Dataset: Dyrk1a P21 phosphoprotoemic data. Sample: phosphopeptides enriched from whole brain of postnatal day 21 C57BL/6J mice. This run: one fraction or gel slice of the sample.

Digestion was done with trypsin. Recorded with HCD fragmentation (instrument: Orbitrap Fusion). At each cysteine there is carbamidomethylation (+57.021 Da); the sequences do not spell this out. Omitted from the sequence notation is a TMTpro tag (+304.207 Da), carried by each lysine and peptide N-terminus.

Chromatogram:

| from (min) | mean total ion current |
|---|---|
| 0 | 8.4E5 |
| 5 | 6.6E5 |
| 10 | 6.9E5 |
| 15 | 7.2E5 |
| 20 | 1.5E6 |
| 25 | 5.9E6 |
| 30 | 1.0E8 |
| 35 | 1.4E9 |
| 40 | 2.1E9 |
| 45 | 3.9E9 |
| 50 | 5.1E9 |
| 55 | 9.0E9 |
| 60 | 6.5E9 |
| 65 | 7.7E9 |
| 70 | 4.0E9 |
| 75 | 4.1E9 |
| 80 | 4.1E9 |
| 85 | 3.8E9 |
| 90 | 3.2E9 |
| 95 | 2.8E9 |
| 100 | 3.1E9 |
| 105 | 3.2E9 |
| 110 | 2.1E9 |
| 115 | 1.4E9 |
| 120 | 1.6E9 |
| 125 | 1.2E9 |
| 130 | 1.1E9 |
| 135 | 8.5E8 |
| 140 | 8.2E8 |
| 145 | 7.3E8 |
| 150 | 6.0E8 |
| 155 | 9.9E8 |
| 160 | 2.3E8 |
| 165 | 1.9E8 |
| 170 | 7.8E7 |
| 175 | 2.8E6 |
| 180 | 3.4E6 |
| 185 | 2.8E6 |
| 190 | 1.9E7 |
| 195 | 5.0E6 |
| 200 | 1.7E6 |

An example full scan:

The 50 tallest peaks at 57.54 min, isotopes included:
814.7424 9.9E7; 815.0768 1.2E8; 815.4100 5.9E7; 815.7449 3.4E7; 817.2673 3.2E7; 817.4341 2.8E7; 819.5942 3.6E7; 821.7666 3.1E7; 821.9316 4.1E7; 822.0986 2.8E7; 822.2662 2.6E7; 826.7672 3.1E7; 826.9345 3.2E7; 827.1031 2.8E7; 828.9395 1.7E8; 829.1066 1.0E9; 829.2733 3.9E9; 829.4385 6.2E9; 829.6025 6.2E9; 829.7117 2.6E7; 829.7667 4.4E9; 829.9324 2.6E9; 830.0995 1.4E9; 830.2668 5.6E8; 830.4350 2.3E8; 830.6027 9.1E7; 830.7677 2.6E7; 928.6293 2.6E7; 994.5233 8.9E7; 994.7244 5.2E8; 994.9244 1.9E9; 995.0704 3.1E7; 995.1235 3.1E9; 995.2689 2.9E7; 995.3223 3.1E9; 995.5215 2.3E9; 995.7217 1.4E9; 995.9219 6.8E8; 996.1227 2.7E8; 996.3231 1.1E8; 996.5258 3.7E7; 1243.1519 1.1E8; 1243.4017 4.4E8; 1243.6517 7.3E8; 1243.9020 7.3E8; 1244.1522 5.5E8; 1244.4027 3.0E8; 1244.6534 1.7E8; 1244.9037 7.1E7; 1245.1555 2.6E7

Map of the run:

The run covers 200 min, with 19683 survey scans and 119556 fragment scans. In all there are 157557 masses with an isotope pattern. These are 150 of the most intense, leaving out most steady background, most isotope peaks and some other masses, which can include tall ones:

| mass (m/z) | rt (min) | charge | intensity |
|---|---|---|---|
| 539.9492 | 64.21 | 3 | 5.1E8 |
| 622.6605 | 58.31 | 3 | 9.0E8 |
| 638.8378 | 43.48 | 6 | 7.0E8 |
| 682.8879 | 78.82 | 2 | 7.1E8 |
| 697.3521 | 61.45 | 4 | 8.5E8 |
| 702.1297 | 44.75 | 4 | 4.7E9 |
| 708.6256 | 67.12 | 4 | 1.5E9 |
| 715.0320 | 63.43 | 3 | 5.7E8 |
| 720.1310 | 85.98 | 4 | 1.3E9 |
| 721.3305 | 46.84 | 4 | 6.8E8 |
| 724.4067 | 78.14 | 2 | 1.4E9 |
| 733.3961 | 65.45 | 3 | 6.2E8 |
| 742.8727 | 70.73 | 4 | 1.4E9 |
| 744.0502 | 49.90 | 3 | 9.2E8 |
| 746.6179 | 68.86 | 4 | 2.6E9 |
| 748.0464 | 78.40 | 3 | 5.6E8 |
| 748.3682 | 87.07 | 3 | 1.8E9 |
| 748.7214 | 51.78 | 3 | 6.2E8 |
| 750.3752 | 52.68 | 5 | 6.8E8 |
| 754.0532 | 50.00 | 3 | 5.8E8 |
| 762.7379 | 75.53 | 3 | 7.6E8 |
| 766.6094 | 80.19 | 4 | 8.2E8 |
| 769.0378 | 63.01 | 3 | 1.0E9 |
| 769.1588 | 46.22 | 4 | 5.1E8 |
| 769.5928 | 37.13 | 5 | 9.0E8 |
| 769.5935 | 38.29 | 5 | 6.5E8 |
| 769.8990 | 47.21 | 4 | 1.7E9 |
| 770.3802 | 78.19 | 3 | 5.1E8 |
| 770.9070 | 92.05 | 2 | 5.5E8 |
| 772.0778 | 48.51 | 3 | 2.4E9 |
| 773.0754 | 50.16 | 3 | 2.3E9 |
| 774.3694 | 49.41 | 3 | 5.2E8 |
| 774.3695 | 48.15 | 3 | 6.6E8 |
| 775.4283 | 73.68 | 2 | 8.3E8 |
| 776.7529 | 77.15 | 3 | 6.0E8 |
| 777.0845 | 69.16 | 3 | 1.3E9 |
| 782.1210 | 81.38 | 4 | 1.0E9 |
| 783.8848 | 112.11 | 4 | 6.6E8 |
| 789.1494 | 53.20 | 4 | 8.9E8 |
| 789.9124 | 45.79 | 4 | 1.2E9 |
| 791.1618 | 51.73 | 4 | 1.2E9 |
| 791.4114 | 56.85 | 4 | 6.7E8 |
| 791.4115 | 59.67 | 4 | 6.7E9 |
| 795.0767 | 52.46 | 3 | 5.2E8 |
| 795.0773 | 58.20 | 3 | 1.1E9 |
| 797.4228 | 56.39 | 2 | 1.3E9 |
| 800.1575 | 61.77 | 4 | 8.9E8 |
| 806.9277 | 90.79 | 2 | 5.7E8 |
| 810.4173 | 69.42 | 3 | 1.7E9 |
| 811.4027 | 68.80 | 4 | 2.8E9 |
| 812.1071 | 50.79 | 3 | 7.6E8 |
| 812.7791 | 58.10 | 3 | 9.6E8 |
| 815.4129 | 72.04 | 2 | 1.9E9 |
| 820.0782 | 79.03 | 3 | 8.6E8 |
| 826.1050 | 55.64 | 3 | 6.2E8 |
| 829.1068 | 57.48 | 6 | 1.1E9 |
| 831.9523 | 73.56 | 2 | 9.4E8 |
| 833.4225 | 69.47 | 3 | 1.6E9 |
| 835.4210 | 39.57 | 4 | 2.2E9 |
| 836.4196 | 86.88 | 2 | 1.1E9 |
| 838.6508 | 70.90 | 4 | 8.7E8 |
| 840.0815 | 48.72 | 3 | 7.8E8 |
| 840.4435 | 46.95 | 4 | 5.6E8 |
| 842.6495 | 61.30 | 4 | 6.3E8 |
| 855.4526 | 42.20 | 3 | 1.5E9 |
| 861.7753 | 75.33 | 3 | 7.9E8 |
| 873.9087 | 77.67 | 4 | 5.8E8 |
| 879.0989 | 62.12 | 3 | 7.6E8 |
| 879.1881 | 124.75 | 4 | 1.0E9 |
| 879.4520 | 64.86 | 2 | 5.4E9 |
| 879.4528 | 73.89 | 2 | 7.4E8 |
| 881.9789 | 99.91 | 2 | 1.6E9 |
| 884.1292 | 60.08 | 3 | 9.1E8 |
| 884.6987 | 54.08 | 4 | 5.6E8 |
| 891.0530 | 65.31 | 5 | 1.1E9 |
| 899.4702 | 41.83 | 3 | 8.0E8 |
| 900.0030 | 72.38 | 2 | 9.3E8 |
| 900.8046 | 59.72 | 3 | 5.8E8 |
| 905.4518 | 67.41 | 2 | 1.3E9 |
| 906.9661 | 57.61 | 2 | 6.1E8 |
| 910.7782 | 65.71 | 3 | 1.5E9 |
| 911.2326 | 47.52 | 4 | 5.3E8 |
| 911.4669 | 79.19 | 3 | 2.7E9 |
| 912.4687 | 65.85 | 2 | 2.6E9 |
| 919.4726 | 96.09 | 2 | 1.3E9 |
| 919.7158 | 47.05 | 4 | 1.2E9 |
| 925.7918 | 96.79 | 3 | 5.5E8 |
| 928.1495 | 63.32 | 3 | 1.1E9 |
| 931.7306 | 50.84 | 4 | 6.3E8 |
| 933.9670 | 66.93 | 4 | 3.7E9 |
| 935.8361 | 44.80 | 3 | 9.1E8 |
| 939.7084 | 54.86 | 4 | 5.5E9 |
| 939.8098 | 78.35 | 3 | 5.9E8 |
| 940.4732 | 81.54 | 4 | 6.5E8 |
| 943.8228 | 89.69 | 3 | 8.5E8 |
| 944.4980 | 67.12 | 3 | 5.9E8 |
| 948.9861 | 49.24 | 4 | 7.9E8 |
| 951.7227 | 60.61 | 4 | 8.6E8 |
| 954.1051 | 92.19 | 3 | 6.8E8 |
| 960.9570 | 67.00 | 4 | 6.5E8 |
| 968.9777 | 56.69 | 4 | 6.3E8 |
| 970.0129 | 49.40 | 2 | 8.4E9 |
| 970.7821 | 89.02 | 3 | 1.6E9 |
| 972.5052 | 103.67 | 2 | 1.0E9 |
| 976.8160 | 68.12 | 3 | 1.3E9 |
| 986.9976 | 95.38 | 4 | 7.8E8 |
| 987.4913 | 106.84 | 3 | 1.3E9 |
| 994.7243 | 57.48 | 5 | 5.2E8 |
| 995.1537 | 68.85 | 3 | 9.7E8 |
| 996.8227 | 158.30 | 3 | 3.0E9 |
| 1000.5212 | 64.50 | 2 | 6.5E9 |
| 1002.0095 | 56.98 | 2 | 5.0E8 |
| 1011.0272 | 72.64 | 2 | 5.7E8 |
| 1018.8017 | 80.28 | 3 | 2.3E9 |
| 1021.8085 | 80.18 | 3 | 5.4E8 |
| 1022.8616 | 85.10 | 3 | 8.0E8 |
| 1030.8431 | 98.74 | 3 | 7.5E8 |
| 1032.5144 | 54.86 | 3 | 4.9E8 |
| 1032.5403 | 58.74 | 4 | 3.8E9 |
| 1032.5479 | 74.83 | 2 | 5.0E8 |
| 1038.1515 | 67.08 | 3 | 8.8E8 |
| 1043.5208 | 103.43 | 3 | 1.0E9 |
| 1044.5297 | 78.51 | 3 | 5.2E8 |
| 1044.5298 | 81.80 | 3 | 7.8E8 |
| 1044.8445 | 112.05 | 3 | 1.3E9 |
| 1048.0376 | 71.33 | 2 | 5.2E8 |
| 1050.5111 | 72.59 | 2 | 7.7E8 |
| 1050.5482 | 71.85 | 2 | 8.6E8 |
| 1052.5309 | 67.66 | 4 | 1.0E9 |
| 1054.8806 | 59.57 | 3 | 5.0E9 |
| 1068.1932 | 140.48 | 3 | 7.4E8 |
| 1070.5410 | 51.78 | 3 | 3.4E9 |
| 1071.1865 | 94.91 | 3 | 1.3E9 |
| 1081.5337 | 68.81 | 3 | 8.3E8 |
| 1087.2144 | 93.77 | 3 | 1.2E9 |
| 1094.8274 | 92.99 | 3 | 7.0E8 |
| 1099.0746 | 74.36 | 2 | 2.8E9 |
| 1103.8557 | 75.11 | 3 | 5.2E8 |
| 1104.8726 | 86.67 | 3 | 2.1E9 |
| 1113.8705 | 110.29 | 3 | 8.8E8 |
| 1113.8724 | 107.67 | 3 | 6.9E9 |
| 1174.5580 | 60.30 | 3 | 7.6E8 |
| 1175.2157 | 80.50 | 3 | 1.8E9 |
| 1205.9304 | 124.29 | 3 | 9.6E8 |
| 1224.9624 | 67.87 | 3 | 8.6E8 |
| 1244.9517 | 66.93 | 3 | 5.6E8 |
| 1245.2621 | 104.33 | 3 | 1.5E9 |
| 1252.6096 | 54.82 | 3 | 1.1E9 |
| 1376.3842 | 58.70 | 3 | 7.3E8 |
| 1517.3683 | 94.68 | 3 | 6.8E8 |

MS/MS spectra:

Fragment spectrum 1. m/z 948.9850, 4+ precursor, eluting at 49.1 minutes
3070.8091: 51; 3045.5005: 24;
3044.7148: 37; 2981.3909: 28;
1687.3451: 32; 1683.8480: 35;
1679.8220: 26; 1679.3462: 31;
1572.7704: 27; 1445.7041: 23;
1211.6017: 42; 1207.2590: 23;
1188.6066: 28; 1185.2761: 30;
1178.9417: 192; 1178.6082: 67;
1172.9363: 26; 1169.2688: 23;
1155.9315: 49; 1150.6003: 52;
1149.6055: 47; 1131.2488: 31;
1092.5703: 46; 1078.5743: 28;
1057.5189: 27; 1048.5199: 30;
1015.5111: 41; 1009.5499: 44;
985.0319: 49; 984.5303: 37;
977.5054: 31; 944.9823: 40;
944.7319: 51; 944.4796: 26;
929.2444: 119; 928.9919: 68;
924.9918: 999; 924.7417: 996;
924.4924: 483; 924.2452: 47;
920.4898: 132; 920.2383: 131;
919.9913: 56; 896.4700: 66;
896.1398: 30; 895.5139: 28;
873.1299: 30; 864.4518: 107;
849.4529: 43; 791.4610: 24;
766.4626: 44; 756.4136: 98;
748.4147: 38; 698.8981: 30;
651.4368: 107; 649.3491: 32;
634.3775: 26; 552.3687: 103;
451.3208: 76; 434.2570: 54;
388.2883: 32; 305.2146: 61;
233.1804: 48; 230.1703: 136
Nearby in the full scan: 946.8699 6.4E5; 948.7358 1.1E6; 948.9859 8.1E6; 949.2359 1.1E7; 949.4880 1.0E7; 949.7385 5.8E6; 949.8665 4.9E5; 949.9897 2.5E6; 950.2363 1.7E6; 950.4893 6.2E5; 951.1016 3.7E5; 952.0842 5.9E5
Interpretation: ETNVSKEDTDQEEKAS[Phospho]NEDVTK, 0.99
From: PC4 and SFRS1-interacting protein (Psip1, Q99JF8)
Assignments:
305.2146,intact tag
434.2570,b1
451.3208,y1
552.3687,y2
634.3775,b6^2+
649.3491,b3
651.4368,y3
698.8981,b7^2+
748.4147,b4
756.4136,b8^2+
766.4626,y4
791.4610,y9-H3PO4^2+
849.4529,b14^3+
864.4518,b10^2+
873.1299,b15^3+
895.5139,y5
920.4898,y11-H3PO4^2+
924.4924,precursor-H3PO4^4+
924.7417,precursor-H3PO4^4+ iso1
924.9918,precursor-H3PO4^4+ iso2
944.4796,precursor-H2O^4+
944.7319,precursor-NH3^4+
944.9823,precursor-NH3^4+ iso1
984.5303,y12-H3PO4^2+
985.0319,y12-H3PO4^2+ iso1
1009.5499,y6
1048.5199,b13-H2O^2+
1057.5189,b13^2+
1078.5743,y7-H3PO4
1092.5703,y14-H3PO4^2+
1149.6055,y8-H3PO4
1150.6003,y8-H3PO4 iso1
3045.5005,y18

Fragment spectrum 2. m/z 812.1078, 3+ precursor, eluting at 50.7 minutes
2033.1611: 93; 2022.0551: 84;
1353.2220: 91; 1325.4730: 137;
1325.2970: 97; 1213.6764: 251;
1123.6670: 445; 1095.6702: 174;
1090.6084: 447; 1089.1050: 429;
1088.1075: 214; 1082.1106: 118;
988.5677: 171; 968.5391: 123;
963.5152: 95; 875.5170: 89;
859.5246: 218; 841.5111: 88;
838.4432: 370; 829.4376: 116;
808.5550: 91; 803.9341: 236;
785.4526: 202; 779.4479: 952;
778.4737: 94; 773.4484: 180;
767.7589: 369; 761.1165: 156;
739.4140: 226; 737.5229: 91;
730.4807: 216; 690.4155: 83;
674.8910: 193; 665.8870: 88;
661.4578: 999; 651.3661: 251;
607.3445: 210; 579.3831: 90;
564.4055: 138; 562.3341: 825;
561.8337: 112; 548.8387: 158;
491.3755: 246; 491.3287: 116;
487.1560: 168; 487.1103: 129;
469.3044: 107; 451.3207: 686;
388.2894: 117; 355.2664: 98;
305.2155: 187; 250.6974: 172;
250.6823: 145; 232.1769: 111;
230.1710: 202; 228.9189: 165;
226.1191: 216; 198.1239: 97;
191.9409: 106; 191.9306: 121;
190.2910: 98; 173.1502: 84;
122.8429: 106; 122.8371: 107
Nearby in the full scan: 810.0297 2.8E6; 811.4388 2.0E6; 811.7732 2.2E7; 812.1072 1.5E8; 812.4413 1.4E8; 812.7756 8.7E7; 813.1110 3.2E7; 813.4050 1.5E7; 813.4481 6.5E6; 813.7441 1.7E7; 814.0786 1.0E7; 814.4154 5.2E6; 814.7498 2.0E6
Interpretation: KAEGEPQEES[Phospho]PLK, 0.99
From: Bcl-2-associated transcription factor 1 (Bclaf1, Q8K019)
Assignments:
198.1239,internal PQ-CO
226.1191,internal PQ
305.2155,intact tag
451.3207,y1
469.3044,b3^2+
562.3341,b5^2+
564.4055,y2
607.3445,y8-H3PO4^2+
661.4578,y3
665.8870,b7-H2O^2+
674.8910,b7^2+
730.4807,y4-H3PO4
737.5229,b1
739.4140,b8^2+
779.4479,precursor-H3PO4^3+
803.9341,b9^2+
808.5550,b2
838.4432,b10-H3PO4^2+
859.5246,y5-H3PO4
988.5677,y6-H3PO4
1095.6702,a5
1123.6670,b5
1213.6764,y8-H3PO4

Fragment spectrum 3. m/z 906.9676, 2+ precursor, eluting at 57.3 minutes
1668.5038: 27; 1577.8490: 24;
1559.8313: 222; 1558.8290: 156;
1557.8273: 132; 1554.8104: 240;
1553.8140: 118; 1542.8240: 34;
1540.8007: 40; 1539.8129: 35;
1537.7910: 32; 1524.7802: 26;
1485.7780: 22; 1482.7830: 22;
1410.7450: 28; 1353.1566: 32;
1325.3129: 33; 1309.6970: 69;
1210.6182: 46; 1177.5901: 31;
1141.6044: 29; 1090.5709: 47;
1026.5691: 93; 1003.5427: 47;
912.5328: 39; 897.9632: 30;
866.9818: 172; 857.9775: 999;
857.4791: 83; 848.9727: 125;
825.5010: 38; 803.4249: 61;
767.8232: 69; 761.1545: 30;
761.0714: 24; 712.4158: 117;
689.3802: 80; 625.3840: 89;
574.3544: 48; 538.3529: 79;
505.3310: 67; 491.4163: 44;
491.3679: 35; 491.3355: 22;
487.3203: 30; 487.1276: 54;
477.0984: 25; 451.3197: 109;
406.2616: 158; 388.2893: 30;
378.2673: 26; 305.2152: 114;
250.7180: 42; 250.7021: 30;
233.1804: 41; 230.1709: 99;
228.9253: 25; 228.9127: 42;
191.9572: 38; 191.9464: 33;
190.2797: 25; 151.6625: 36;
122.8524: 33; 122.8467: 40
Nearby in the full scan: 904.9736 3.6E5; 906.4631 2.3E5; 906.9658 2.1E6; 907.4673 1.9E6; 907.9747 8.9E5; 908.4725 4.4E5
Interpretation: TVS[Phospho]DNSLSSSK, 0.99
From: Formin-binding protein 1 (Fnbp1, Q80TY0)
Assignments:
305.2152,intact tag
378.2673,a1
406.2616,b1
451.3197,y1
487.3203,b2-H2O
505.3310,b2
538.3529,y2
574.3544,b3-H3PO4
625.3840,y3
689.3802,b4-H3PO4
712.4158,y4
803.4249,b5-H3PO4
825.5010,y5
857.9775,precursor-H3PO4^2+
897.9632,precursor-H2O^2+
912.5328,y6
1003.5427,b7-H3PO4
1026.5691,y7
1090.5709,b8-H3PO4
1141.6044,y8
1210.6182,y9-H3PO4
1309.6970,y10-H3PO4

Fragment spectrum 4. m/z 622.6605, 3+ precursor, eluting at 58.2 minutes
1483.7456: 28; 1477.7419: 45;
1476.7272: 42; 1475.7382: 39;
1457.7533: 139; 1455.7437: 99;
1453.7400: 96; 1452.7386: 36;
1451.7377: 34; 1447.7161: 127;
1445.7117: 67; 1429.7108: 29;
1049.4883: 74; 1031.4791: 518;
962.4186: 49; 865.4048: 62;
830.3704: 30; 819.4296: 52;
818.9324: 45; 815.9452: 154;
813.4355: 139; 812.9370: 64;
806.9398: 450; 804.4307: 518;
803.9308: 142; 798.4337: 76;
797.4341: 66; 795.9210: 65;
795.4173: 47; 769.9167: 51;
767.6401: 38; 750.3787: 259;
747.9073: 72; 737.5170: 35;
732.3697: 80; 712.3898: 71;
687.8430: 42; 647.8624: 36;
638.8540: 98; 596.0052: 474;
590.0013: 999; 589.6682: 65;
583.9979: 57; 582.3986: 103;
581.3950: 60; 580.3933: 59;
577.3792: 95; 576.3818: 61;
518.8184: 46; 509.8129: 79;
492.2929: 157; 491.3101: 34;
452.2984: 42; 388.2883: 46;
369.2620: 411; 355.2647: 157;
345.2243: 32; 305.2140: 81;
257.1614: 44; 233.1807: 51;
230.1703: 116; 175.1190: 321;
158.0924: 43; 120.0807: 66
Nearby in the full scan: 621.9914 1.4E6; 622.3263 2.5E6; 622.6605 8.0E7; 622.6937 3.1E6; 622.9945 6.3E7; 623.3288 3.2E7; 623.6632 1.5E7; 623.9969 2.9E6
Interpretation: KPS[Phospho]DEEFAVR, 0.99
From: Rho guanine nucleotide exchange factor 7 (Arhgef7, Q9ES28)
Assignments:
120.0807,imm. F
158.0924,y1-NH3
175.1190,y1
257.1614,y2-NH3
305.2140,intact tag
345.2243,y3
369.2620,b1^2+
452.2984,b3-H3PO4^2+
492.2929,y4
509.8129,b4-H3PO4^2+
590.0013,precursor-H3PO4^3+
638.8540,b6-H3PO4^2+
687.8430,b6^2+
712.3898,b7-H3PO4^2+
732.3697,y6-H2O
737.5170,b1
747.9073,b8-H3PO4^2+
750.3787,y6
865.4048,y7
1031.4791,y9-H3PO4

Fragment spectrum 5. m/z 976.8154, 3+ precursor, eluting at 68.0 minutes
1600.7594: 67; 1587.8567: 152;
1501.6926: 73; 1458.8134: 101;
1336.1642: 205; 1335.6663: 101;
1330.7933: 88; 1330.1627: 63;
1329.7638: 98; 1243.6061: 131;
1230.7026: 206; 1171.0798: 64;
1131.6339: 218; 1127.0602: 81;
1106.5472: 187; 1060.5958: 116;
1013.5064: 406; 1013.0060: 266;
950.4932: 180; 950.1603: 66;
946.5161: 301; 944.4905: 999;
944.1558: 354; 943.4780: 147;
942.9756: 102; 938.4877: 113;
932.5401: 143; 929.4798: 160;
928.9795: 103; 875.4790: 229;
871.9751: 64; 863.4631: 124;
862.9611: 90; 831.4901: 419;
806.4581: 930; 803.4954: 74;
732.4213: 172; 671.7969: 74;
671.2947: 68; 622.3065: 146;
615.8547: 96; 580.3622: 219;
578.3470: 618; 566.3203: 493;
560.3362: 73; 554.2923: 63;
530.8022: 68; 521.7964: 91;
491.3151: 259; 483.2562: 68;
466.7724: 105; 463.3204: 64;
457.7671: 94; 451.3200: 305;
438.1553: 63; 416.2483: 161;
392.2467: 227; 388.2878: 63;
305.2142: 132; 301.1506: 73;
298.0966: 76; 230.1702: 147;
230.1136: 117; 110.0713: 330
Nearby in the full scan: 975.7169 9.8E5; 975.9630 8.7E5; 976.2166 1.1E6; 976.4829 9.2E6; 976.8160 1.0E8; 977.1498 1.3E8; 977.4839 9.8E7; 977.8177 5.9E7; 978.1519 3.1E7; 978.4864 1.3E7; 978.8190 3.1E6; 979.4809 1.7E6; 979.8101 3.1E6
Interpretation: SVSPGVTQAVVEEHCAS[Phospho]PEEK, 0.99
From: Microtubule-associated protein 1B (Map1b, P14873)
Assignments:
110.0713,imm. H
230.1136,internal TQ
298.0966,internal HC
301.1506,internal TQA
305.2142,intact tag
392.2467,b1
451.3200,y1
463.3204,a2
483.2562,internal PGVTQ
491.3151,b2
554.2923,internal PGVTQA
560.3362,b3-H2O
578.3470,b3
580.3622,y2
622.3065,y8-H3PO4^2+
671.2947,y8^2+
671.7969,y8^2+ iso1
732.4213,b5
803.4954,a6
806.4581,y4
831.4901,b6
862.9611,b14^2+
863.4631,b14^2+ iso1
875.4790,y5-H3PO4
932.5401,b7
942.9756,b15^2+
943.4780,b15^2+ iso1
944.1558,precursor-H3PO4^3+
944.4905,precursor-H3PO4^3+ iso1
946.5161,y6-H3PO4
1013.0060,b17-H3PO4^2+
1013.5064,b17-H3PO4^2+ iso1
1060.5958,b8
1106.5472,y7-H3PO4
1127.0602,y18-H3PO4^2+
1131.6339,b9
1230.7026,b10
1243.6061,y8-H3PO4
1329.7638,b11
1458.8134,b12
1501.6926,y10-H3PO4
1587.8567,b13
1600.7594,y11-H3PO4

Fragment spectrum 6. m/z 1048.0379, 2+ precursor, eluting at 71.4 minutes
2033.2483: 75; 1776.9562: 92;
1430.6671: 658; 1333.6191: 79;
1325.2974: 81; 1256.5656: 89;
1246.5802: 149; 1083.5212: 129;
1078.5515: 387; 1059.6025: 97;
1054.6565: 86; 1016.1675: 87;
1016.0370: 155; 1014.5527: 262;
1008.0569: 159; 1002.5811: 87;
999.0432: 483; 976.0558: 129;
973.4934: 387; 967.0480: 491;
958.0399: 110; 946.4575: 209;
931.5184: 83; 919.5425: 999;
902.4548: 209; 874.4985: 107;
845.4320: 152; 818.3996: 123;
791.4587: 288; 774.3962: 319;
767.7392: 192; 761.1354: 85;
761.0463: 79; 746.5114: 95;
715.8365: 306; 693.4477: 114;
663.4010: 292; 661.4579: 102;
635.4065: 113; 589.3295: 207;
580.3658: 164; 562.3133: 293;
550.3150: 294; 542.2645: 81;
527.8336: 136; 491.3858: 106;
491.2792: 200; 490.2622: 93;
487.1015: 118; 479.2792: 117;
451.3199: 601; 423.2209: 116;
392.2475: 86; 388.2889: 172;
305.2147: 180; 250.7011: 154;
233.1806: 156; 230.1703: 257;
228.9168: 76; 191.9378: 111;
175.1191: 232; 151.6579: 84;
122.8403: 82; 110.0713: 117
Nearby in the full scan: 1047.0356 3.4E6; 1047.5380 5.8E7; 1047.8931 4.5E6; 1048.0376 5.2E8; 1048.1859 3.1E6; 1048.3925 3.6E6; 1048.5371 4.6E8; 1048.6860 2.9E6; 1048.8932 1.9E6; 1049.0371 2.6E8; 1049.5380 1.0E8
Interpretation: SSAIQM[Oxidation]GT[Phospho]PELEK, 0.99
From: A-kinase anchor protein 5 (Akap5, D3YVF0)
Assignments:
305.2147,intact tag
392.2475,b1
451.3199,y1
479.2792,b2
542.2645,y6-NH3^2+
550.3150,b3
580.3658,y2
635.4065,a4
663.4010,b4
693.4477,y3
791.4587,b5
874.4985,b6-CH4SO
919.5425,y5
931.5184,b7-CH4SO
999.0432,precursor-H3PO4^2+
1002.5811,y6-H3PO4
1016.0370,precursor-CH4SO^2+
1059.6025,y7-H3PO4
1078.5515,b8-H3PO4
1083.5212,y6-NH3
1256.5656,b9-NH3

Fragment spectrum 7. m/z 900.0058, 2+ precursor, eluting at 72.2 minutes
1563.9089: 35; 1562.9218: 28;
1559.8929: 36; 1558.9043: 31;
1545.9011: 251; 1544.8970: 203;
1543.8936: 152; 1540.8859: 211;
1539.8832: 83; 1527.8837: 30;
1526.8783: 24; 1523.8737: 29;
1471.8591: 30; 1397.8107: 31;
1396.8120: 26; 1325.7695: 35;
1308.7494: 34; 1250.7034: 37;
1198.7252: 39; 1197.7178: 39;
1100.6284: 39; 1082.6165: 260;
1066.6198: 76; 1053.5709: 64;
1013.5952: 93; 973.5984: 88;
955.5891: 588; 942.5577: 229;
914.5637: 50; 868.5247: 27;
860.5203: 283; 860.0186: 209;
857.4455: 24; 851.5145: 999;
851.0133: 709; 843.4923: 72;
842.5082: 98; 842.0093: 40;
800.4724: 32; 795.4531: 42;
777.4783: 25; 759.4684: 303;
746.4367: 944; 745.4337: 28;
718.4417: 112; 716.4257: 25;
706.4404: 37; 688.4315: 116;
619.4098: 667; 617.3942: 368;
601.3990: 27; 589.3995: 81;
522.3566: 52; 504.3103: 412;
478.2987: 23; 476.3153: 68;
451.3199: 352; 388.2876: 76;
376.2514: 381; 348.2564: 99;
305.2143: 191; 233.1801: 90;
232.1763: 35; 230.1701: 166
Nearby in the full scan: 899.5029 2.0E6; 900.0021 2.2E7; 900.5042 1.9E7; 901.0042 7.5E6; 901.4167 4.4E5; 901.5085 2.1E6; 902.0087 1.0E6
Interpretation: AQLEPVAS[Phospho]PAK, 0.99
From: Plectin (Plec, Q9QXS1)
Assignments:
305.2143,intact tag
348.2564,a1
376.2514,b1
451.3199,y1
476.3153,a2
478.2987,y7-H3PO4^2+
504.3103,b2
522.3566,y2
589.3995,a3
601.3990,y3-H2O
617.3942,b3
619.4098,y3
688.4315,y4-H3PO4
718.4417,a4
746.4367,b4
759.4684,y5-H3PO4
843.4923,b5
851.0133,precursor-H3PO4^2+
851.5145,precursor-H3PO4^2+ iso1
857.4455,y5
914.5637,a6
942.5577,b6
955.5891,y7-H3PO4
1013.5952,b7
1053.5709,y7
1082.6165,b8-H3PO4
1197.7178,y9-H3PO4
1198.7252,y9-H3PO4 iso1
1250.7034,b10-H3PO4
1325.7695,y10-H3PO4

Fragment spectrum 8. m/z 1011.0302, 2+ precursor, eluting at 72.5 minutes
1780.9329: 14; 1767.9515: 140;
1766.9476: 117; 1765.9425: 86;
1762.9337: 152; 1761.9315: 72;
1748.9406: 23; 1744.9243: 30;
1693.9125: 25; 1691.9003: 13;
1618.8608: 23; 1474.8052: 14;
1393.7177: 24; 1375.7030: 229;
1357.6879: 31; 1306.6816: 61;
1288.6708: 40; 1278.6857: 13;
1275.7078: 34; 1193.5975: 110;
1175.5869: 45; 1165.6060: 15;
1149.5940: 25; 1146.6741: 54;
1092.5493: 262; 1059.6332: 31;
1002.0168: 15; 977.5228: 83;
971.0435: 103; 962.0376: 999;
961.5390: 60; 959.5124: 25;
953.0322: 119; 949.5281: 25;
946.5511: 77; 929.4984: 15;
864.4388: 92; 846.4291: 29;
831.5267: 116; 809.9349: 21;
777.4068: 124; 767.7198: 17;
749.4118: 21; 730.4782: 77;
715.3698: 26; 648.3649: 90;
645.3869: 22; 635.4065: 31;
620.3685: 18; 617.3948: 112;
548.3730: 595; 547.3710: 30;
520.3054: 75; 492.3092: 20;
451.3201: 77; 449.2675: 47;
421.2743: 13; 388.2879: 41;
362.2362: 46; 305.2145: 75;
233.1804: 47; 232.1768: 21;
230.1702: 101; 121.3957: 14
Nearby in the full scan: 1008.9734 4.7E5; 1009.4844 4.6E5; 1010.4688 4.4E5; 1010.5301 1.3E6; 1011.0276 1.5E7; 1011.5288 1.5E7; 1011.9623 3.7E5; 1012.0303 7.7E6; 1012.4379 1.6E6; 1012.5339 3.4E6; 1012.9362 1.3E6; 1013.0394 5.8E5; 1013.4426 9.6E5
Interpretation: GSAQESLDTIS[Phospho]PK, 0.99
From: Microtubule-associated protein 2 (Map2, P20357)
Assignments:
305.2145,intact tag
362.2362,b1
421.2743,a2
449.2675,b2
451.3201,y1
492.3092,a3
520.3054,b3
548.3730,y2
617.3948,y3-H3PO4
620.3685,a4
648.3649,b4
715.3698,y3
730.4782,y4-H3PO4
749.4118,a5
777.4068,b5
831.5267,y5-H3PO4
846.4291,b6-H2O
864.4388,b6
929.4984,y5
946.5511,y6-H3PO4
949.5281,a7
959.5124,b7-H2O
962.0376,precursor-H3PO4^2+
977.5228,b7
1002.0168,precursor-H2O^2+
1059.6332,y7-H3PO4
1092.5493,b8
1146.6741,y8-H3PO4
1165.6060,a9
1175.5869,b9-H2O
1193.5975,b9
1275.7078,y9-H3PO4
1278.6857,a10
1288.6708,b10-H2O
1306.6816,b10
1375.7030,b11-H3PO4
1474.8052,y11-H3PO4

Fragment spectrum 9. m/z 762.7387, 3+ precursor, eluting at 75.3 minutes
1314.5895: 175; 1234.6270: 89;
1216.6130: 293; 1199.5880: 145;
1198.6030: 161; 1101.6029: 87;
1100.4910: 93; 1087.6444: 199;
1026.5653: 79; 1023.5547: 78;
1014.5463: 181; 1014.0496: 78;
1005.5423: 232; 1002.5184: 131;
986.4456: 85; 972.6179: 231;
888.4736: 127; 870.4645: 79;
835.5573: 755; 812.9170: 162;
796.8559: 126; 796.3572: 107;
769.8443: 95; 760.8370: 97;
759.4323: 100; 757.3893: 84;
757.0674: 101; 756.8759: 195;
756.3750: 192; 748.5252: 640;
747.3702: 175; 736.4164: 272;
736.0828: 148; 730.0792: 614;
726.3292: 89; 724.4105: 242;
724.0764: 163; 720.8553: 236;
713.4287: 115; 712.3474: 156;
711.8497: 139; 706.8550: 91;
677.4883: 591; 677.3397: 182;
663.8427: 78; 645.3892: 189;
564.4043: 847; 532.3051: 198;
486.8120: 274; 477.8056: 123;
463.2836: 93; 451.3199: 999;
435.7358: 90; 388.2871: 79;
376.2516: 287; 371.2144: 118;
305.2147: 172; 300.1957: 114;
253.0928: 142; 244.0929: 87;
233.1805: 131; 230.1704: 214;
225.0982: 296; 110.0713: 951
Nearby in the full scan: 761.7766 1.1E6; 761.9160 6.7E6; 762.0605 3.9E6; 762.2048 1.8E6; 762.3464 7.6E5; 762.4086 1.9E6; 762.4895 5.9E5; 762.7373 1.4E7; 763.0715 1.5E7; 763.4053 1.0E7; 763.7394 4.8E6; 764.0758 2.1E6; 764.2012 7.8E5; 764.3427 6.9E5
Interpretation: ASS[Phospho]LNENVDHSALLK, 0.98
From: Neurabin-2 (Ppp1r9b, Q6R891)
Assignments:
110.0713,imm. H
225.0982,internal HS
244.0929,internal NE
253.0928,internal DH
305.2147,intact tag
376.2516,b1
451.3199,y1
463.2836,b2
477.8056,y6-H2O^2+
486.8120,y6^2+
532.3051,b3-H3PO4
564.4043,y2
645.3892,b4-H3PO4
677.3397,b10-H3PO4^2+
677.4883,y3
720.8553,b11-H3PO4^2+
726.3292,b10^2+
730.0792,precursor-H3PO4^3+
748.5252,y4
756.3750,b12-H3PO4^2+
756.8759,b12-H3PO4^2+ iso1
757.0674,precursor-NH3^3+
759.4323,b5-H3PO4
760.8370,b11-H2O^2+
769.8443,b11^2+
796.3572,b12-H2O^2+
796.8559,b12-NH3^2+
812.9170,b13-H3PO4^2+
835.5573,y5
888.4736,b6-H3PO4
972.6179,y6
986.4456,b6
1002.5184,b7-H3PO4
1087.6444,y7
1100.4910,b7
1216.6130,b9-H3PO4
1314.5895,b9

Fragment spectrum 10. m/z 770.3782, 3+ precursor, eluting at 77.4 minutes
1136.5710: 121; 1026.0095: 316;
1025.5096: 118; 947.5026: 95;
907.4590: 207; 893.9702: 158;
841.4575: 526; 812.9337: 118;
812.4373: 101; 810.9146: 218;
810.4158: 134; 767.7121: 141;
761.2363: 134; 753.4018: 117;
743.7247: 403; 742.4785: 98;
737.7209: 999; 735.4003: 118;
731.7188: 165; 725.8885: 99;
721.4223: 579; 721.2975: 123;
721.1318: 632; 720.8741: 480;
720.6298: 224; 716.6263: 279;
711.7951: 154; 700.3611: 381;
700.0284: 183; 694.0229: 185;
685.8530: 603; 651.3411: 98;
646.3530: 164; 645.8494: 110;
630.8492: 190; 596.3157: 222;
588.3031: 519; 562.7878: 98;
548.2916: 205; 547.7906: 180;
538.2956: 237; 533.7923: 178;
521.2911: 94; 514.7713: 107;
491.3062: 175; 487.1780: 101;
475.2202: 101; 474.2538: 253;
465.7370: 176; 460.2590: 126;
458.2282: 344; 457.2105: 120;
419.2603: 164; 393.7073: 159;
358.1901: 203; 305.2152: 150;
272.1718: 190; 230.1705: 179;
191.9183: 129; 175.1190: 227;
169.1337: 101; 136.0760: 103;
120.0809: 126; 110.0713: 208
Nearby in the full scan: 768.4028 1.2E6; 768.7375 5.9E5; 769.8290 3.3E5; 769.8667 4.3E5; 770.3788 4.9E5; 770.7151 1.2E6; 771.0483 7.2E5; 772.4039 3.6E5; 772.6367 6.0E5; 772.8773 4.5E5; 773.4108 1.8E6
Interpretation: SGQASPSRPES[Phospho]PRPPFDL, 0.90
From: Isoform 4 of Dynamin-1 (Dnm1, P39053-4) (or a close relative)
Assignments:
120.0809,imm. F
305.2152,intact tag
457.2105,internal PPFD
538.2956,b8^2+
588.3031,y5
651.3411,b10^2+
685.8530,b11-H3PO4^2+
735.4003,b5
737.7209,precursor-H3PO4^3+
812.4373,b13-H3PO4^2+
812.9337,b13-H3PO4^2+ iso1
841.4575,y7
1136.5710,y10-H3PO4

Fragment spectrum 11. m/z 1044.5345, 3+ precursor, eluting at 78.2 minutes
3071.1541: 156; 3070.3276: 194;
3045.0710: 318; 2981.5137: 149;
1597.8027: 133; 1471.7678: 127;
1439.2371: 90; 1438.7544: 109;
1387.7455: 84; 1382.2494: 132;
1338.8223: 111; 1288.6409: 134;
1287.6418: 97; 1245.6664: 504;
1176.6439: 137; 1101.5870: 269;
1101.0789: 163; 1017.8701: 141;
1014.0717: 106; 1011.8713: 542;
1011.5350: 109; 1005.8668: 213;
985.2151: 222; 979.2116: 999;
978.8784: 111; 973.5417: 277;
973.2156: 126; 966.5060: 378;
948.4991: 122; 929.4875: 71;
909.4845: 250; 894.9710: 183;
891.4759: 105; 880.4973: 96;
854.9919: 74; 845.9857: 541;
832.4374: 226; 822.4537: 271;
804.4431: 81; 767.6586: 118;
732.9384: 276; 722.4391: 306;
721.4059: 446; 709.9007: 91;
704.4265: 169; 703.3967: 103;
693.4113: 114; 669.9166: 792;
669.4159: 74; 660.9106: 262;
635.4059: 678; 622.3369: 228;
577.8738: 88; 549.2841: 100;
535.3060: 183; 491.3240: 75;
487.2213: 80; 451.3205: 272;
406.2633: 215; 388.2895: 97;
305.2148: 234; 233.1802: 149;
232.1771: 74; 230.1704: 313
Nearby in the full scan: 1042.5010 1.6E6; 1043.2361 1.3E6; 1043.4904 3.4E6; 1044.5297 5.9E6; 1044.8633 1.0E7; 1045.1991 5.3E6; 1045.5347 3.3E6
Interpretation: TESVTSGPLS[Phospho]PEGS[Phospho]PSKSPSK, 0.95 / TESVTSGPLS[Phospho]PEGSPS[Phospho]KSPSK, 0.05
From: Beta-adducin (Add2, Q9QYB8)
Assignments for the leading candidate:
305.2148,intact tag
406.2633,b1
451.3205,y1
535.3060,b2
577.8738,y5^2+
622.3369,b3
635.4059,y3
660.9106,y7-H2O^2+
669.9166,y7^2+
693.4113,a4
703.3967,b4-H2O
704.4265,y4-H2O
721.4059,b4
722.4391,y4
732.9384,y9-H3PO4^2+
804.4431,b5-H2O
822.4537,b5
845.9857,y11-H3PO4^2+
891.4759,b6-H2O
894.9710,y11^2+
909.4845,b6
929.4875,y12-H3PO4^2+
948.4991,b7-H2O
966.5060,b7
1011.8713,precursor-H3PO4^3+
1176.6439,b9
1245.6664,b10-H3PO4
1338.8223,y7
1471.7678,b12-H3PO4

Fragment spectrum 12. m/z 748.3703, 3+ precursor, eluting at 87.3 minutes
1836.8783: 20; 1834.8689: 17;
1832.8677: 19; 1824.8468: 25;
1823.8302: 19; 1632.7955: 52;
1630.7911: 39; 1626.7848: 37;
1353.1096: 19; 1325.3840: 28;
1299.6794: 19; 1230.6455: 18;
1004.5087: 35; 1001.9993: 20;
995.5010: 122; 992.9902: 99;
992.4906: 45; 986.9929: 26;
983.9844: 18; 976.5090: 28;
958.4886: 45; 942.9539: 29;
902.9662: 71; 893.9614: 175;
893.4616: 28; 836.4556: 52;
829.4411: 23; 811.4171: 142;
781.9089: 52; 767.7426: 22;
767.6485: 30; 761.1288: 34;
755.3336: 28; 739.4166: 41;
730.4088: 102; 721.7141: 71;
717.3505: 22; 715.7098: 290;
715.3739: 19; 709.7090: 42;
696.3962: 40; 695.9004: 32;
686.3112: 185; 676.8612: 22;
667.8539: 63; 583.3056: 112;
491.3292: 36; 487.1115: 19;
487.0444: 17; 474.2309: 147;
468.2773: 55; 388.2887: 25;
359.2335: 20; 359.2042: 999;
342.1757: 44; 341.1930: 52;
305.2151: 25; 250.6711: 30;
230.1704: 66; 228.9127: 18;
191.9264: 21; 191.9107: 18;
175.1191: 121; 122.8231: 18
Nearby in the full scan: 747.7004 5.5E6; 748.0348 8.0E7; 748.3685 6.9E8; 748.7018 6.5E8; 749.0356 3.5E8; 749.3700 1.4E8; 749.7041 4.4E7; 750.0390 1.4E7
Interpretation: YDLDFKS[Phospho]PDDPSR, 0.99
From: Alpha-enolase (Eno1, P17182)
Assignments:
175.1191,y1
305.2151,intact tag
341.1930,y3-H2O
342.1757,y3-NH3
359.2042,y3
468.2773,b1
474.2309,y4
583.3056,b2
667.8539,y9-H3PO4^2+
686.3112,y6
695.9004,b6^2+
696.3962,b3
715.7098,precursor-H3PO4^3+
730.4088,b7-H3PO4^2+
755.3336,y7-H3PO4
781.9089,y11-H3PO4^2+
811.4171,b4
836.4556,b9-H3PO4^2+
893.9614,b10-H3PO4^2+
942.9539,b10^2+
958.4886,b5

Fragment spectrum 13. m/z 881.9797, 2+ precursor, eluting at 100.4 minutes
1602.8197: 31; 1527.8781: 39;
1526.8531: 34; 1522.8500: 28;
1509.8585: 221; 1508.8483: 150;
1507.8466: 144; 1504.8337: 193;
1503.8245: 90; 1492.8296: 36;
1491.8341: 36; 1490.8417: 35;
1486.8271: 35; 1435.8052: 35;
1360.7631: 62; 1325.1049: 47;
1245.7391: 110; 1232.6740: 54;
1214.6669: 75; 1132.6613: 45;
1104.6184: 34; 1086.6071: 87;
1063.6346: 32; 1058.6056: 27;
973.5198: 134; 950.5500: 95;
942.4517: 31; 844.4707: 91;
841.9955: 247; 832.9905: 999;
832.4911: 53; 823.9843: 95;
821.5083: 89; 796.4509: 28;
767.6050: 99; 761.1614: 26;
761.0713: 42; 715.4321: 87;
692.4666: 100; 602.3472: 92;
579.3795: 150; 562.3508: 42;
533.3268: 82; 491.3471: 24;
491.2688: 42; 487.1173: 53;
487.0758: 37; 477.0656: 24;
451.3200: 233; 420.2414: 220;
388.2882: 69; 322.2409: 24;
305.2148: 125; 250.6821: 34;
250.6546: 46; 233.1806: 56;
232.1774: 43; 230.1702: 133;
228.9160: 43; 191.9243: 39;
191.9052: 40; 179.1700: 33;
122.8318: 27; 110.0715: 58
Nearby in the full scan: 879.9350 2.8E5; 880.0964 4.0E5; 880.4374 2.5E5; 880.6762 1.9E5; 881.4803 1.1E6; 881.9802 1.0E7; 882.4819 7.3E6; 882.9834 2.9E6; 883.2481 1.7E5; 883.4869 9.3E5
Interpretation: DLS[Phospho]LEEIQK, 0.99
From: Stathmin (Stmn1, P54227) (or a close relative)
Assignments:
305.2148,intact tag
420.2414,b1
451.3200,y1
533.3268,b2
562.3508,y2-NH3
579.3795,y2
602.3472,b3-H3PO4
692.4666,y3
715.4321,b4-H3PO4
821.5083,y4
832.9905,precursor-H3PO4^2+
844.4707,b5-H3PO4
942.4517,b5
950.5500,y5
973.5198,b6-H3PO4
1063.6346,y6
1086.6071,b7-H3PO4
1132.6613,y7-H3PO4
1214.6669,b8-H3PO4
1245.7391,y8-H3PO4

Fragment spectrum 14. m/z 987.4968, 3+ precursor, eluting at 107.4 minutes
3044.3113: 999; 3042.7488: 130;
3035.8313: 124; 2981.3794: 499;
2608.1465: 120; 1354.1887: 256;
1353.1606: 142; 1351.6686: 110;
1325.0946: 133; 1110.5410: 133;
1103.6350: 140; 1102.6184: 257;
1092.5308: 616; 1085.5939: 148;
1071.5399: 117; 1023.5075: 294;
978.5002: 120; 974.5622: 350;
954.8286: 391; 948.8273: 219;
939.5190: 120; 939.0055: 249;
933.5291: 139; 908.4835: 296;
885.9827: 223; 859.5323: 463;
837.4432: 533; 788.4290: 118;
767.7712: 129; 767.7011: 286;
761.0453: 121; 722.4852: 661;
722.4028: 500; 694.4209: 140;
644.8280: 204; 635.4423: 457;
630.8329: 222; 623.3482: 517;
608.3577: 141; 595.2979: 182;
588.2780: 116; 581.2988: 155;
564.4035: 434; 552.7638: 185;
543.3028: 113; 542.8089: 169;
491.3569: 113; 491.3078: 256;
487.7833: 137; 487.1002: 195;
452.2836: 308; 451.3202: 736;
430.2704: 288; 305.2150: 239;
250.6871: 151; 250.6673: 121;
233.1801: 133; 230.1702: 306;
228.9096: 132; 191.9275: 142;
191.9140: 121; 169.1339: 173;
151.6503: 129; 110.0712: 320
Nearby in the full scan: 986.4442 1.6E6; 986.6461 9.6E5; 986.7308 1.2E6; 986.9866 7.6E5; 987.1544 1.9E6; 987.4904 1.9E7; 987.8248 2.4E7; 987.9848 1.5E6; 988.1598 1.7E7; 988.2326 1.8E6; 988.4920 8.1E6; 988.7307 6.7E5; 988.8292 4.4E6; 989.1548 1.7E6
Interpretation: FGNVDADS[Phospho]PVEETIQDHSALK, 0.98
From: DmX-like protein 2 (Dmxl2, Q8BPN8)
Assignments:
110.0712,imm. H
305.2150,intact tag
430.2704,y5^2+
451.3202,y1
452.2836,b1
487.7833,y6^2+
542.8089,y7-H2O^2+
543.3028,y7-NH3^2+
564.4035,y2
608.3577,y8^2+
623.3482,b3
635.4423,y3
837.4432,b5
859.5323,y5
885.9827,y13^2+
908.4835,b6
954.8286,precursor-H3PO4^3+
974.5622,y6
1023.5075,b7
1085.5939,y7-NH3
1092.5308,b8-H3PO4
1102.6184,y7

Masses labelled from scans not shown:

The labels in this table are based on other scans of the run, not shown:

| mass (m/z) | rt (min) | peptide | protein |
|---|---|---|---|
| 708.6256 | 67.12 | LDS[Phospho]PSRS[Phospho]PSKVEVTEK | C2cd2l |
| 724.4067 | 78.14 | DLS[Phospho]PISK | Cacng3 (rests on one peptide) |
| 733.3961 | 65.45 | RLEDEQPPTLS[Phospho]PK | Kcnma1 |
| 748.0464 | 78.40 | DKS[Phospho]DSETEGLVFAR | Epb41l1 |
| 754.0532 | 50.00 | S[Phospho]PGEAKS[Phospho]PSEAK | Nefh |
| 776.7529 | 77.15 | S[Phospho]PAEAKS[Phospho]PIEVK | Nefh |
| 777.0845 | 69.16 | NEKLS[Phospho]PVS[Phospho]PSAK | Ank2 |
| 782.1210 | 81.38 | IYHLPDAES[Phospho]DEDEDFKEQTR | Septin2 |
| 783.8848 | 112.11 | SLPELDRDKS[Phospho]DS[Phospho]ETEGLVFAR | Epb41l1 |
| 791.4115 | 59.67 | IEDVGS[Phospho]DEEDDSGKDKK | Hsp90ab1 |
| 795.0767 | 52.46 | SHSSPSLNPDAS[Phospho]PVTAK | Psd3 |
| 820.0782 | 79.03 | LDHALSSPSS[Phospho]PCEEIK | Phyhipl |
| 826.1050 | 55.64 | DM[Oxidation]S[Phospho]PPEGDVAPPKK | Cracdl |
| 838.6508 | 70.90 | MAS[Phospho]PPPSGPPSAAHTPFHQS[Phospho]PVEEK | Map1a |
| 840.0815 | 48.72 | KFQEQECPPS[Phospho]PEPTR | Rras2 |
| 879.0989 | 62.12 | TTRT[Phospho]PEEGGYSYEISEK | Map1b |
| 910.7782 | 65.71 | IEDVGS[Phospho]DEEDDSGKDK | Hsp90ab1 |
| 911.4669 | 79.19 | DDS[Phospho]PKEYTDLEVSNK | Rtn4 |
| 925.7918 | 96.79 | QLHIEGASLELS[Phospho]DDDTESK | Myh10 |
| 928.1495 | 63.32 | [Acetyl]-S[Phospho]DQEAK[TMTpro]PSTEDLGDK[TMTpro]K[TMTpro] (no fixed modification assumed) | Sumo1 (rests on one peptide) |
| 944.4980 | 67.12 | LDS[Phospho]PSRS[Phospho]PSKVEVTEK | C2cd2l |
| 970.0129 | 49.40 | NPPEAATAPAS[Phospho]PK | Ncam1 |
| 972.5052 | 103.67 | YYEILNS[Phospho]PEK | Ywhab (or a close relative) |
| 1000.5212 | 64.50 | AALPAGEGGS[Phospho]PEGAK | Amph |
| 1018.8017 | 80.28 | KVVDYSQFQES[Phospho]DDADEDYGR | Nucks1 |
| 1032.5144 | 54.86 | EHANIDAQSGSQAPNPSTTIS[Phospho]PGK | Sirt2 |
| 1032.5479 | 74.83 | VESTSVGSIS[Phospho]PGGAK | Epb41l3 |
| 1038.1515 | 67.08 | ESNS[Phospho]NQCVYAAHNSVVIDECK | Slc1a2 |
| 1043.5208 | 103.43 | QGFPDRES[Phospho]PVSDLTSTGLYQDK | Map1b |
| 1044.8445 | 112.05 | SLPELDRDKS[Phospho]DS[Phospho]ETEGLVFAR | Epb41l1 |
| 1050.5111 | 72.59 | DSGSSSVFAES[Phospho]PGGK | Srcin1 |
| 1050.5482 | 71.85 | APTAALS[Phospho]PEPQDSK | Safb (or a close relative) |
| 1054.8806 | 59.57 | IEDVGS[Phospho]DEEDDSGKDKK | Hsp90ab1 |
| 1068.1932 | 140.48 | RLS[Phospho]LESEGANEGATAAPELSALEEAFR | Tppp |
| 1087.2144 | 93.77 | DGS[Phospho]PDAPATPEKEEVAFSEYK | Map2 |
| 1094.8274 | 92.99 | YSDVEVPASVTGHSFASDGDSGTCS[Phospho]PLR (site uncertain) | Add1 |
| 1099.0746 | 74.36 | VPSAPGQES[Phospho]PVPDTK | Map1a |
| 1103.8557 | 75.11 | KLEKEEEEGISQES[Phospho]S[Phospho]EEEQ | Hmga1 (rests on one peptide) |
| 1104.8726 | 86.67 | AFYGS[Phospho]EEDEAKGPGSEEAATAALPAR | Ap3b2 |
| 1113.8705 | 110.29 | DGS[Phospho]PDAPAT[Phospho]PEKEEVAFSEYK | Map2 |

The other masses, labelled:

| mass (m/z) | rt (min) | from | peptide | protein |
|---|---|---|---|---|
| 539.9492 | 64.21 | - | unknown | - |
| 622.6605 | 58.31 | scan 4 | KPS[Phospho]DEEFAVR | Arhgef7 |
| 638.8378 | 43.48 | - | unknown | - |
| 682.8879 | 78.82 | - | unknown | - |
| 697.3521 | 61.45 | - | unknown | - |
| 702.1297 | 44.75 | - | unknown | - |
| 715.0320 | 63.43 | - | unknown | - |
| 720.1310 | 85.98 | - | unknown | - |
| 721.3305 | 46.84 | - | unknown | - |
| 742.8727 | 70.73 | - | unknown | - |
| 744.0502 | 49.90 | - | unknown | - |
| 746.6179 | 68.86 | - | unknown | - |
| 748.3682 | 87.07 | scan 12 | YDLDFKS[Phospho]PDDPSR | Eno1 |
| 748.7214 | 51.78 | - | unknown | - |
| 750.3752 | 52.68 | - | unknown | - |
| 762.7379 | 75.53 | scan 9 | ASS[Phospho]LNENVDHSALLK | Ppp1r9b |
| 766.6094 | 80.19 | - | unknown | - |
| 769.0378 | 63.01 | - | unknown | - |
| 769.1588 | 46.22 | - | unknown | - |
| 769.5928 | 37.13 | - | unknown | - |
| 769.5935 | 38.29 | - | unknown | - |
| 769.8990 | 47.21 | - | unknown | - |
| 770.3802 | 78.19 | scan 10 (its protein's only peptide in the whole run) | SGQASPSRPES[Phospho]PRPPFDL | Dnm1 (or a close relative) (rests on one peptide) |
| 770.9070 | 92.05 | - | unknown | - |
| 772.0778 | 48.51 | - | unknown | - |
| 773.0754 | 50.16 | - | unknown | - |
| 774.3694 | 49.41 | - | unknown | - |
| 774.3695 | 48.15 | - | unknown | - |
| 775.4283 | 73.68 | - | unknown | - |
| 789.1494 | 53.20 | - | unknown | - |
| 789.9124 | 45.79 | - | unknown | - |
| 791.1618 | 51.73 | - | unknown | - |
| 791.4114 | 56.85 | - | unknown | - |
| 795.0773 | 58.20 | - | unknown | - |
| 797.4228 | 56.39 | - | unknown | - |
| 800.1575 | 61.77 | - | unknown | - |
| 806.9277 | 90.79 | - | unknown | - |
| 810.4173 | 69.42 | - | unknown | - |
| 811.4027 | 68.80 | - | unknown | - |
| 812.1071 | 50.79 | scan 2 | KAEGEPQEES[Phospho]PLK | Bclaf1 |
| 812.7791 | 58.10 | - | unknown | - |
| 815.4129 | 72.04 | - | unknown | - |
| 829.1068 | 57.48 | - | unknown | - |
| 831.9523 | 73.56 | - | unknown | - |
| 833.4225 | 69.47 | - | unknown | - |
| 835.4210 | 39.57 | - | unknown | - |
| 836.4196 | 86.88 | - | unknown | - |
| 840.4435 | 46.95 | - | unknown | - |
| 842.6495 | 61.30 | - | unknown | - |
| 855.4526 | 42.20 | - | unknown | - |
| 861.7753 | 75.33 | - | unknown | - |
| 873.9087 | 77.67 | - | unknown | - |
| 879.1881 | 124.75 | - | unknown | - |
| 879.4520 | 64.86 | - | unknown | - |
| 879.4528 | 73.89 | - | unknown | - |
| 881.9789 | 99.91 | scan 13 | DLS[Phospho]LEEIQK | Stmn1 (or a close relative) |
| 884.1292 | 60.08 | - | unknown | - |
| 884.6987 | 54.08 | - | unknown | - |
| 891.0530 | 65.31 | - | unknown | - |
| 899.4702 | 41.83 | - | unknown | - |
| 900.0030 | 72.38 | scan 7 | AQLEPVAS[Phospho]PAK | Plec |
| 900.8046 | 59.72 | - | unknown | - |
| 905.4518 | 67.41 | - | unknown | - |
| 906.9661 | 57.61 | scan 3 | TVS[Phospho]DNSLSSSK | Fnbp1 |
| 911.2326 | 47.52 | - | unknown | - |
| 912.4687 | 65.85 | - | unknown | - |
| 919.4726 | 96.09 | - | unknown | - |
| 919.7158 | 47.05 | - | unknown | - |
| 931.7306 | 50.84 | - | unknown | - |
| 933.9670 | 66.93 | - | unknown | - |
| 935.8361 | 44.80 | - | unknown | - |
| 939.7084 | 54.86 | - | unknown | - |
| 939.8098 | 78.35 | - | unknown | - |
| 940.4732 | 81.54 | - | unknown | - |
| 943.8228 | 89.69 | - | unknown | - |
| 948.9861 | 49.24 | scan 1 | ETNVSKEDTDQEEKAS[Phospho]NEDVTK | Psip1 |
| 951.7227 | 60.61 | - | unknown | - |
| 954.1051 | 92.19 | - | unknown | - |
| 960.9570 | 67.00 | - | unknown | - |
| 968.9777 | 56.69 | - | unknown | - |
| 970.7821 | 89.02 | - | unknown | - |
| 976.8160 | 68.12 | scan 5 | SVSPGVTQAVVEEHCAS[Phospho]PEEK | Map1b |
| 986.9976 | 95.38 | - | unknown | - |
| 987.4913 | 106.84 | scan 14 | FGNVDADS[Phospho]PVEETIQDHSALK | Dmxl2 |
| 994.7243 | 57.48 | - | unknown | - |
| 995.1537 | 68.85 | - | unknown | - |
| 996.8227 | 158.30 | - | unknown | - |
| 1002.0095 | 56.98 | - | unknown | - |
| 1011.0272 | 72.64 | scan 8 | GSAQESLDTIS[Phospho]PK | Map2 |
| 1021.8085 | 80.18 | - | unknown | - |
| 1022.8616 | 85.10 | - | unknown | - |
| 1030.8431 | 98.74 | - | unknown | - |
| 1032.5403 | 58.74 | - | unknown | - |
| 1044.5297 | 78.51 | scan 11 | TESVTSGPLS[Phospho]PEGS[Phospho]PSKSPSK (site uncertain) | Add2 |
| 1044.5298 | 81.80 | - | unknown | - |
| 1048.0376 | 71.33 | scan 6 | SSAIQM[Oxidation]GT[Phospho]PELEK | Akap5 |
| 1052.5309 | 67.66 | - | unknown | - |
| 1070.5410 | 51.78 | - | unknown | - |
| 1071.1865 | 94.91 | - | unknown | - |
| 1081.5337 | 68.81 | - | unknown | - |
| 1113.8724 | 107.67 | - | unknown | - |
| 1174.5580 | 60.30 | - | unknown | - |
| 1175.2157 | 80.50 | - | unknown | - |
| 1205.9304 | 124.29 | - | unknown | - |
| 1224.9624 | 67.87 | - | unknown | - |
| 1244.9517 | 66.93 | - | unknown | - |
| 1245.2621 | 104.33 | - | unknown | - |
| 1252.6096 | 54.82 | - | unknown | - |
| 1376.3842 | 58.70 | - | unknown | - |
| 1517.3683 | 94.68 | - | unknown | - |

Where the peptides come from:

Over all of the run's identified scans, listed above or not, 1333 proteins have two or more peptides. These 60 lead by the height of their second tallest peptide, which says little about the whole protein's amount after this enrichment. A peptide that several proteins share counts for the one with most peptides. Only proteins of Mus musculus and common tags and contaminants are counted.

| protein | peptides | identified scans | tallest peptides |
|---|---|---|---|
| Heat shock protein HSP 90-beta (Hsp90ab1, P11499) | 7 | 14 | 5.0E9 1.5E9 2.5E8 |
| Microtubule-associated protein 1B (Map1b, P14873) | 77 | 234 | 1.3E9 1.0E9 7.6E8 |
| Microtubule-associated protein 1A (Map1a, Q9QYR6) | 59 | 179 | 2.8E9 8.7E8 3.3E8 |
| Neurofilament heavy polypeptide (Nefh, P19246) | 36 | 55 | 6.0E8 5.8E8 4.3E8 |
| Microtubule-associated protein 2 (Map2, P20357) | 39 | 116 | 1.2E9 5.7E8 2.3E8 |
| Erythrocyte membrane protein band 4.1 like 1 (Epb41l1, E9PV14) | 18 | 66 | 1.3E9 5.6E8 3.5E8 |
| Ankyrin-2 (Ank2, Q8C8R3) | 57 | 175 | 1.3E9 4.9E8 4.2E8 |
| Alpha-adducin (Add1, Q9QYC0) | 16 | 60 | 7.0E8 4.4E8 1.4E8 |
| Phospholipid transfer protein C2CD2L (C2cd2l, Q80X80) | 8 | 24 | 5.9E8 4.3E8 2.6E7 |
| Stathmin (Stmn1, P54227) | 6 | 13 | 1.6E9 3.8E8 2.2E8 |
| Ras-related protein R-Ras2 (Rras2, P62071) | 5 | 7 | 7.8E8 3.8E8 1.0E7 |
| Band 4.1-like protein 3 (Epb41l3, Q9WV92) | 9 | 31 | 5.0E8 3.6E8 3.1E8 |
| Amphiphysin (Amph, Q7TQF7) | 5 | 26 | 6.5E9 2.9E8 1.6E7 |
| A-kinase anchor protein 5 (Akap5, D3YVF0) | 7 | 18 | 5.2E8 2.6E8 8.1E6 |
| Myelin-associated glycoprotein (Mag, P20917) | 3 | 11 | 1.6E9 2.6E8 1.6E7 |
| Secretogranin-1 (Chgb, P16014) | 12 | 18 | 4.7E8 2.5E8 7.4E7 |
| Uncharacterized protein KIAA0513 (Kiaa0513, Q8R0A7) | 2 | 9 | 4.8E8 2.5E8 |
| Syntaxin-1A (Stx1a, O35526) | 4 | 9 | 4.5E8 2.1E8 9.5E6 |
| Reticulon-1 (Rtn1, Q8K0T0) | 10 | 38 | 4.4E8 2.0E8 5.2E7 |
| G protein-regulated inducer of neurite outgrowth 1 (Gprin1, Q3UNH4) | 11 | 25 | 3.0E8 2.0E8 1.4E8 |
| Capping protein inhibiting regulator of actin like (Cracdl, E9Q3M9) | 20 | 58 | 6.2E8 1.8E8 1.6E8 |
| Reticulon-4 (Rtn4, Q99P72) | 18 | 58 | 2.7E9 1.8E8 1.7E8 |
| Excitatory amino acid transporter 2 (Slc1a2, P43006) | 11 | 39 | 8.8E8 1.8E8 8.4E6 |
| Beta-adducin (Add2, Q9QYB8) | 14 | 38 | 5.2E8 1.8E8 1.0E8 |
| 14-3-3 protein beta/alpha (Ywhab, Q9CQV8) | 5 | 8 | 1.0E9 1.8E8 4.0E6 |
| Microtubule-associated protein tau (Mapt, P10637) | 15 | 41 | 3.4E8 1.6E8 2.9E7 |
| SH3-containing GRB2-like protein 3-interacting protein 1 (Sgip1, Q8VD37) | 18 | 58 | 4.7E8 1.5E8 6.9E7 |
| A-kinase anchor protein 12 (Akap12, Q9WTQ5) | 7 | 14 | 6.2E8 1.4E8 4.5E7 |
| Synaptojanin-1 (Synj1, Q8CHC4) | 8 | 15 | 2.7E8 1.3E8 1.1E7 |
| ATP-binding cassette sub-family F member 1 (Abcf1, Q6P542) | 4 | 7 | 2.9E8 1.3E8 1.3E6 |
| Bcl-2-associated transcription factor 1 (Bclaf1, Q8K019) | 8 | 13 | 7.6E8 1.2E8 4.7E7 |
| Neural cell adhesion molecule 1 (Ncam1, P13595) | 13 | 35 | 8.4E9 1.1E8 1.1E8 |
| SRC kinase signaling inhibitor 1 (Srcin1, Q9QWI6) | 15 | 33 | 7.7E8 1.1E8 7.2E6 |
| Kinesin-like protein KIF1A (Kif1a, P33173) | 12 | 17 | 4.3E8 1.0E8 6.4E7 |
| AP-3 complex subunit beta-2 (Ap3b2, Q9JME5) | 4 | 7 | 2.1E9 1.0E8 8.9E6 |
| Isoform 3 of PEX5-related protein (Pex5l, Q8C437-3) (or a close relative) | 4 | 6 | 1.2E8 1.0E8 0 |
| Phytanoyl-CoA hydroxylase-interacting protein-like (Phyhipl, Q8BGT8) | 4 | 11 | 8.6E8 9.3E7 5.9E7 |
| Traf2 and NCK-interacting protein kinase (Tnik, P83510) | 8 | 14 | 1.9E8 9.0E7 1.7E7 |
| Septin-2 (Septin2, P42208) | 2 | 8 | 1.0E9 9.0E7 |
| Inactive phospholipase C-like protein 2 (Plcl2, Q8K394) | 3 | 4 | 1.8E8 8.6E7 5.9E7 |
| Protein kinase C gamma type (Prkcg, P63318) | 5 | 31 | 9.2E7 8.5E7 2.6E7 |
| Ubiquitin carboxyl-terminal hydrolase 5 (Usp5, P56399) | 2 | 7 | 3.0E8 8.4E7 |
| Protein piccolo (Pclo, Q9QYX7) | 40 | 104 | 2.0E8 8.2E7 5.2E7 |
| IQ motif and SEC7 domain-containing protein 2 (Iqsec2, Q5DU25) | 18 | 29 | 1.5E8 8.0E7 7.8E7 |
| Ras GTPase-activating protein-binding protein 2 (G3bp2, Q3U931) | 4 | 10 | 2.3E8 7.7E7 9.2E6 |
| Neurofilament medium polypeptide (Nefm, P08553) | 11 | 23 | 3.1E8 7.6E7 1.7E7 |
| Microtubule-associated protein 4 (Map4, P27546) | 12 | 34 | 3.2E8 7.2E7 3.0E7 |
| Synapsin-2 (Syn2, Q64332) | 9 | 15 | 1.9E8 7.2E7 2.5E7 |
| Sodium-driven chloride bicarbonate exchanger (Slc4a10, Q5DTL9) | 4 | 7 | 2.7E8 7.1E7 8.1E6 |
| non-specific serine/threonine protein kinase (Pak1, G5E884) | 4 | 10 | 1.6E8 7.0E7 1.9E6 |
| Protein phosphatase 1 regulatory subunit 12A (Ppp1r12a, Q9DBR7) | 5 | 9 | 1.2E8 6.7E7 7.7E6 |
| CaM kinase-like vesicle-associated protein (Camkv, Q3UHL1) | 3 | 14 | 1.2E8 6.4E7 2.9E7 |
| Thyroid hormone receptor-associated protein 3 (Thrap3, Q569Z6) | 10 | 18 | 7.9E7 6.1E7 3.4E7 |
| Nuclear ubiquitous casein and cyclin-dependent kinase substrate 1 (Nucks1, Q80XU3) | 10 | 30 | 2.3E9 5.9E7 3.6E7 |
| Hepatoma-derived growth factor (Hdgf, P51859) | 4 | 10 | 2.2E8 5.6E7 1.8E7 |
| Astrocytic phosphoprotein PEA-15 (Pea15, Q62048) | 2 | 3 | 8.0E7 5.6E7 |
| Microtubule-actin cross-linking factor 1, isoforms 1/2/3/4 (Macf1, Q9QXZ0) | 10 | 13 | 7.2E7 5.5E7 8.0E6 |
| Protein bassoon (Bsn, O88737) | 13 | 35 | 2.5E8 5.3E7 4.3E7 |
| Electrogenic sodium bicarbonate cotransporter 1 (Slc4a4, O88343) | 6 | 15 | 6.5E7 5.3E7 5.1E6 |
| Huntingtin (Htt, P42859) | 6 | 11 | 8.8E7 5.3E7 2.7E6 |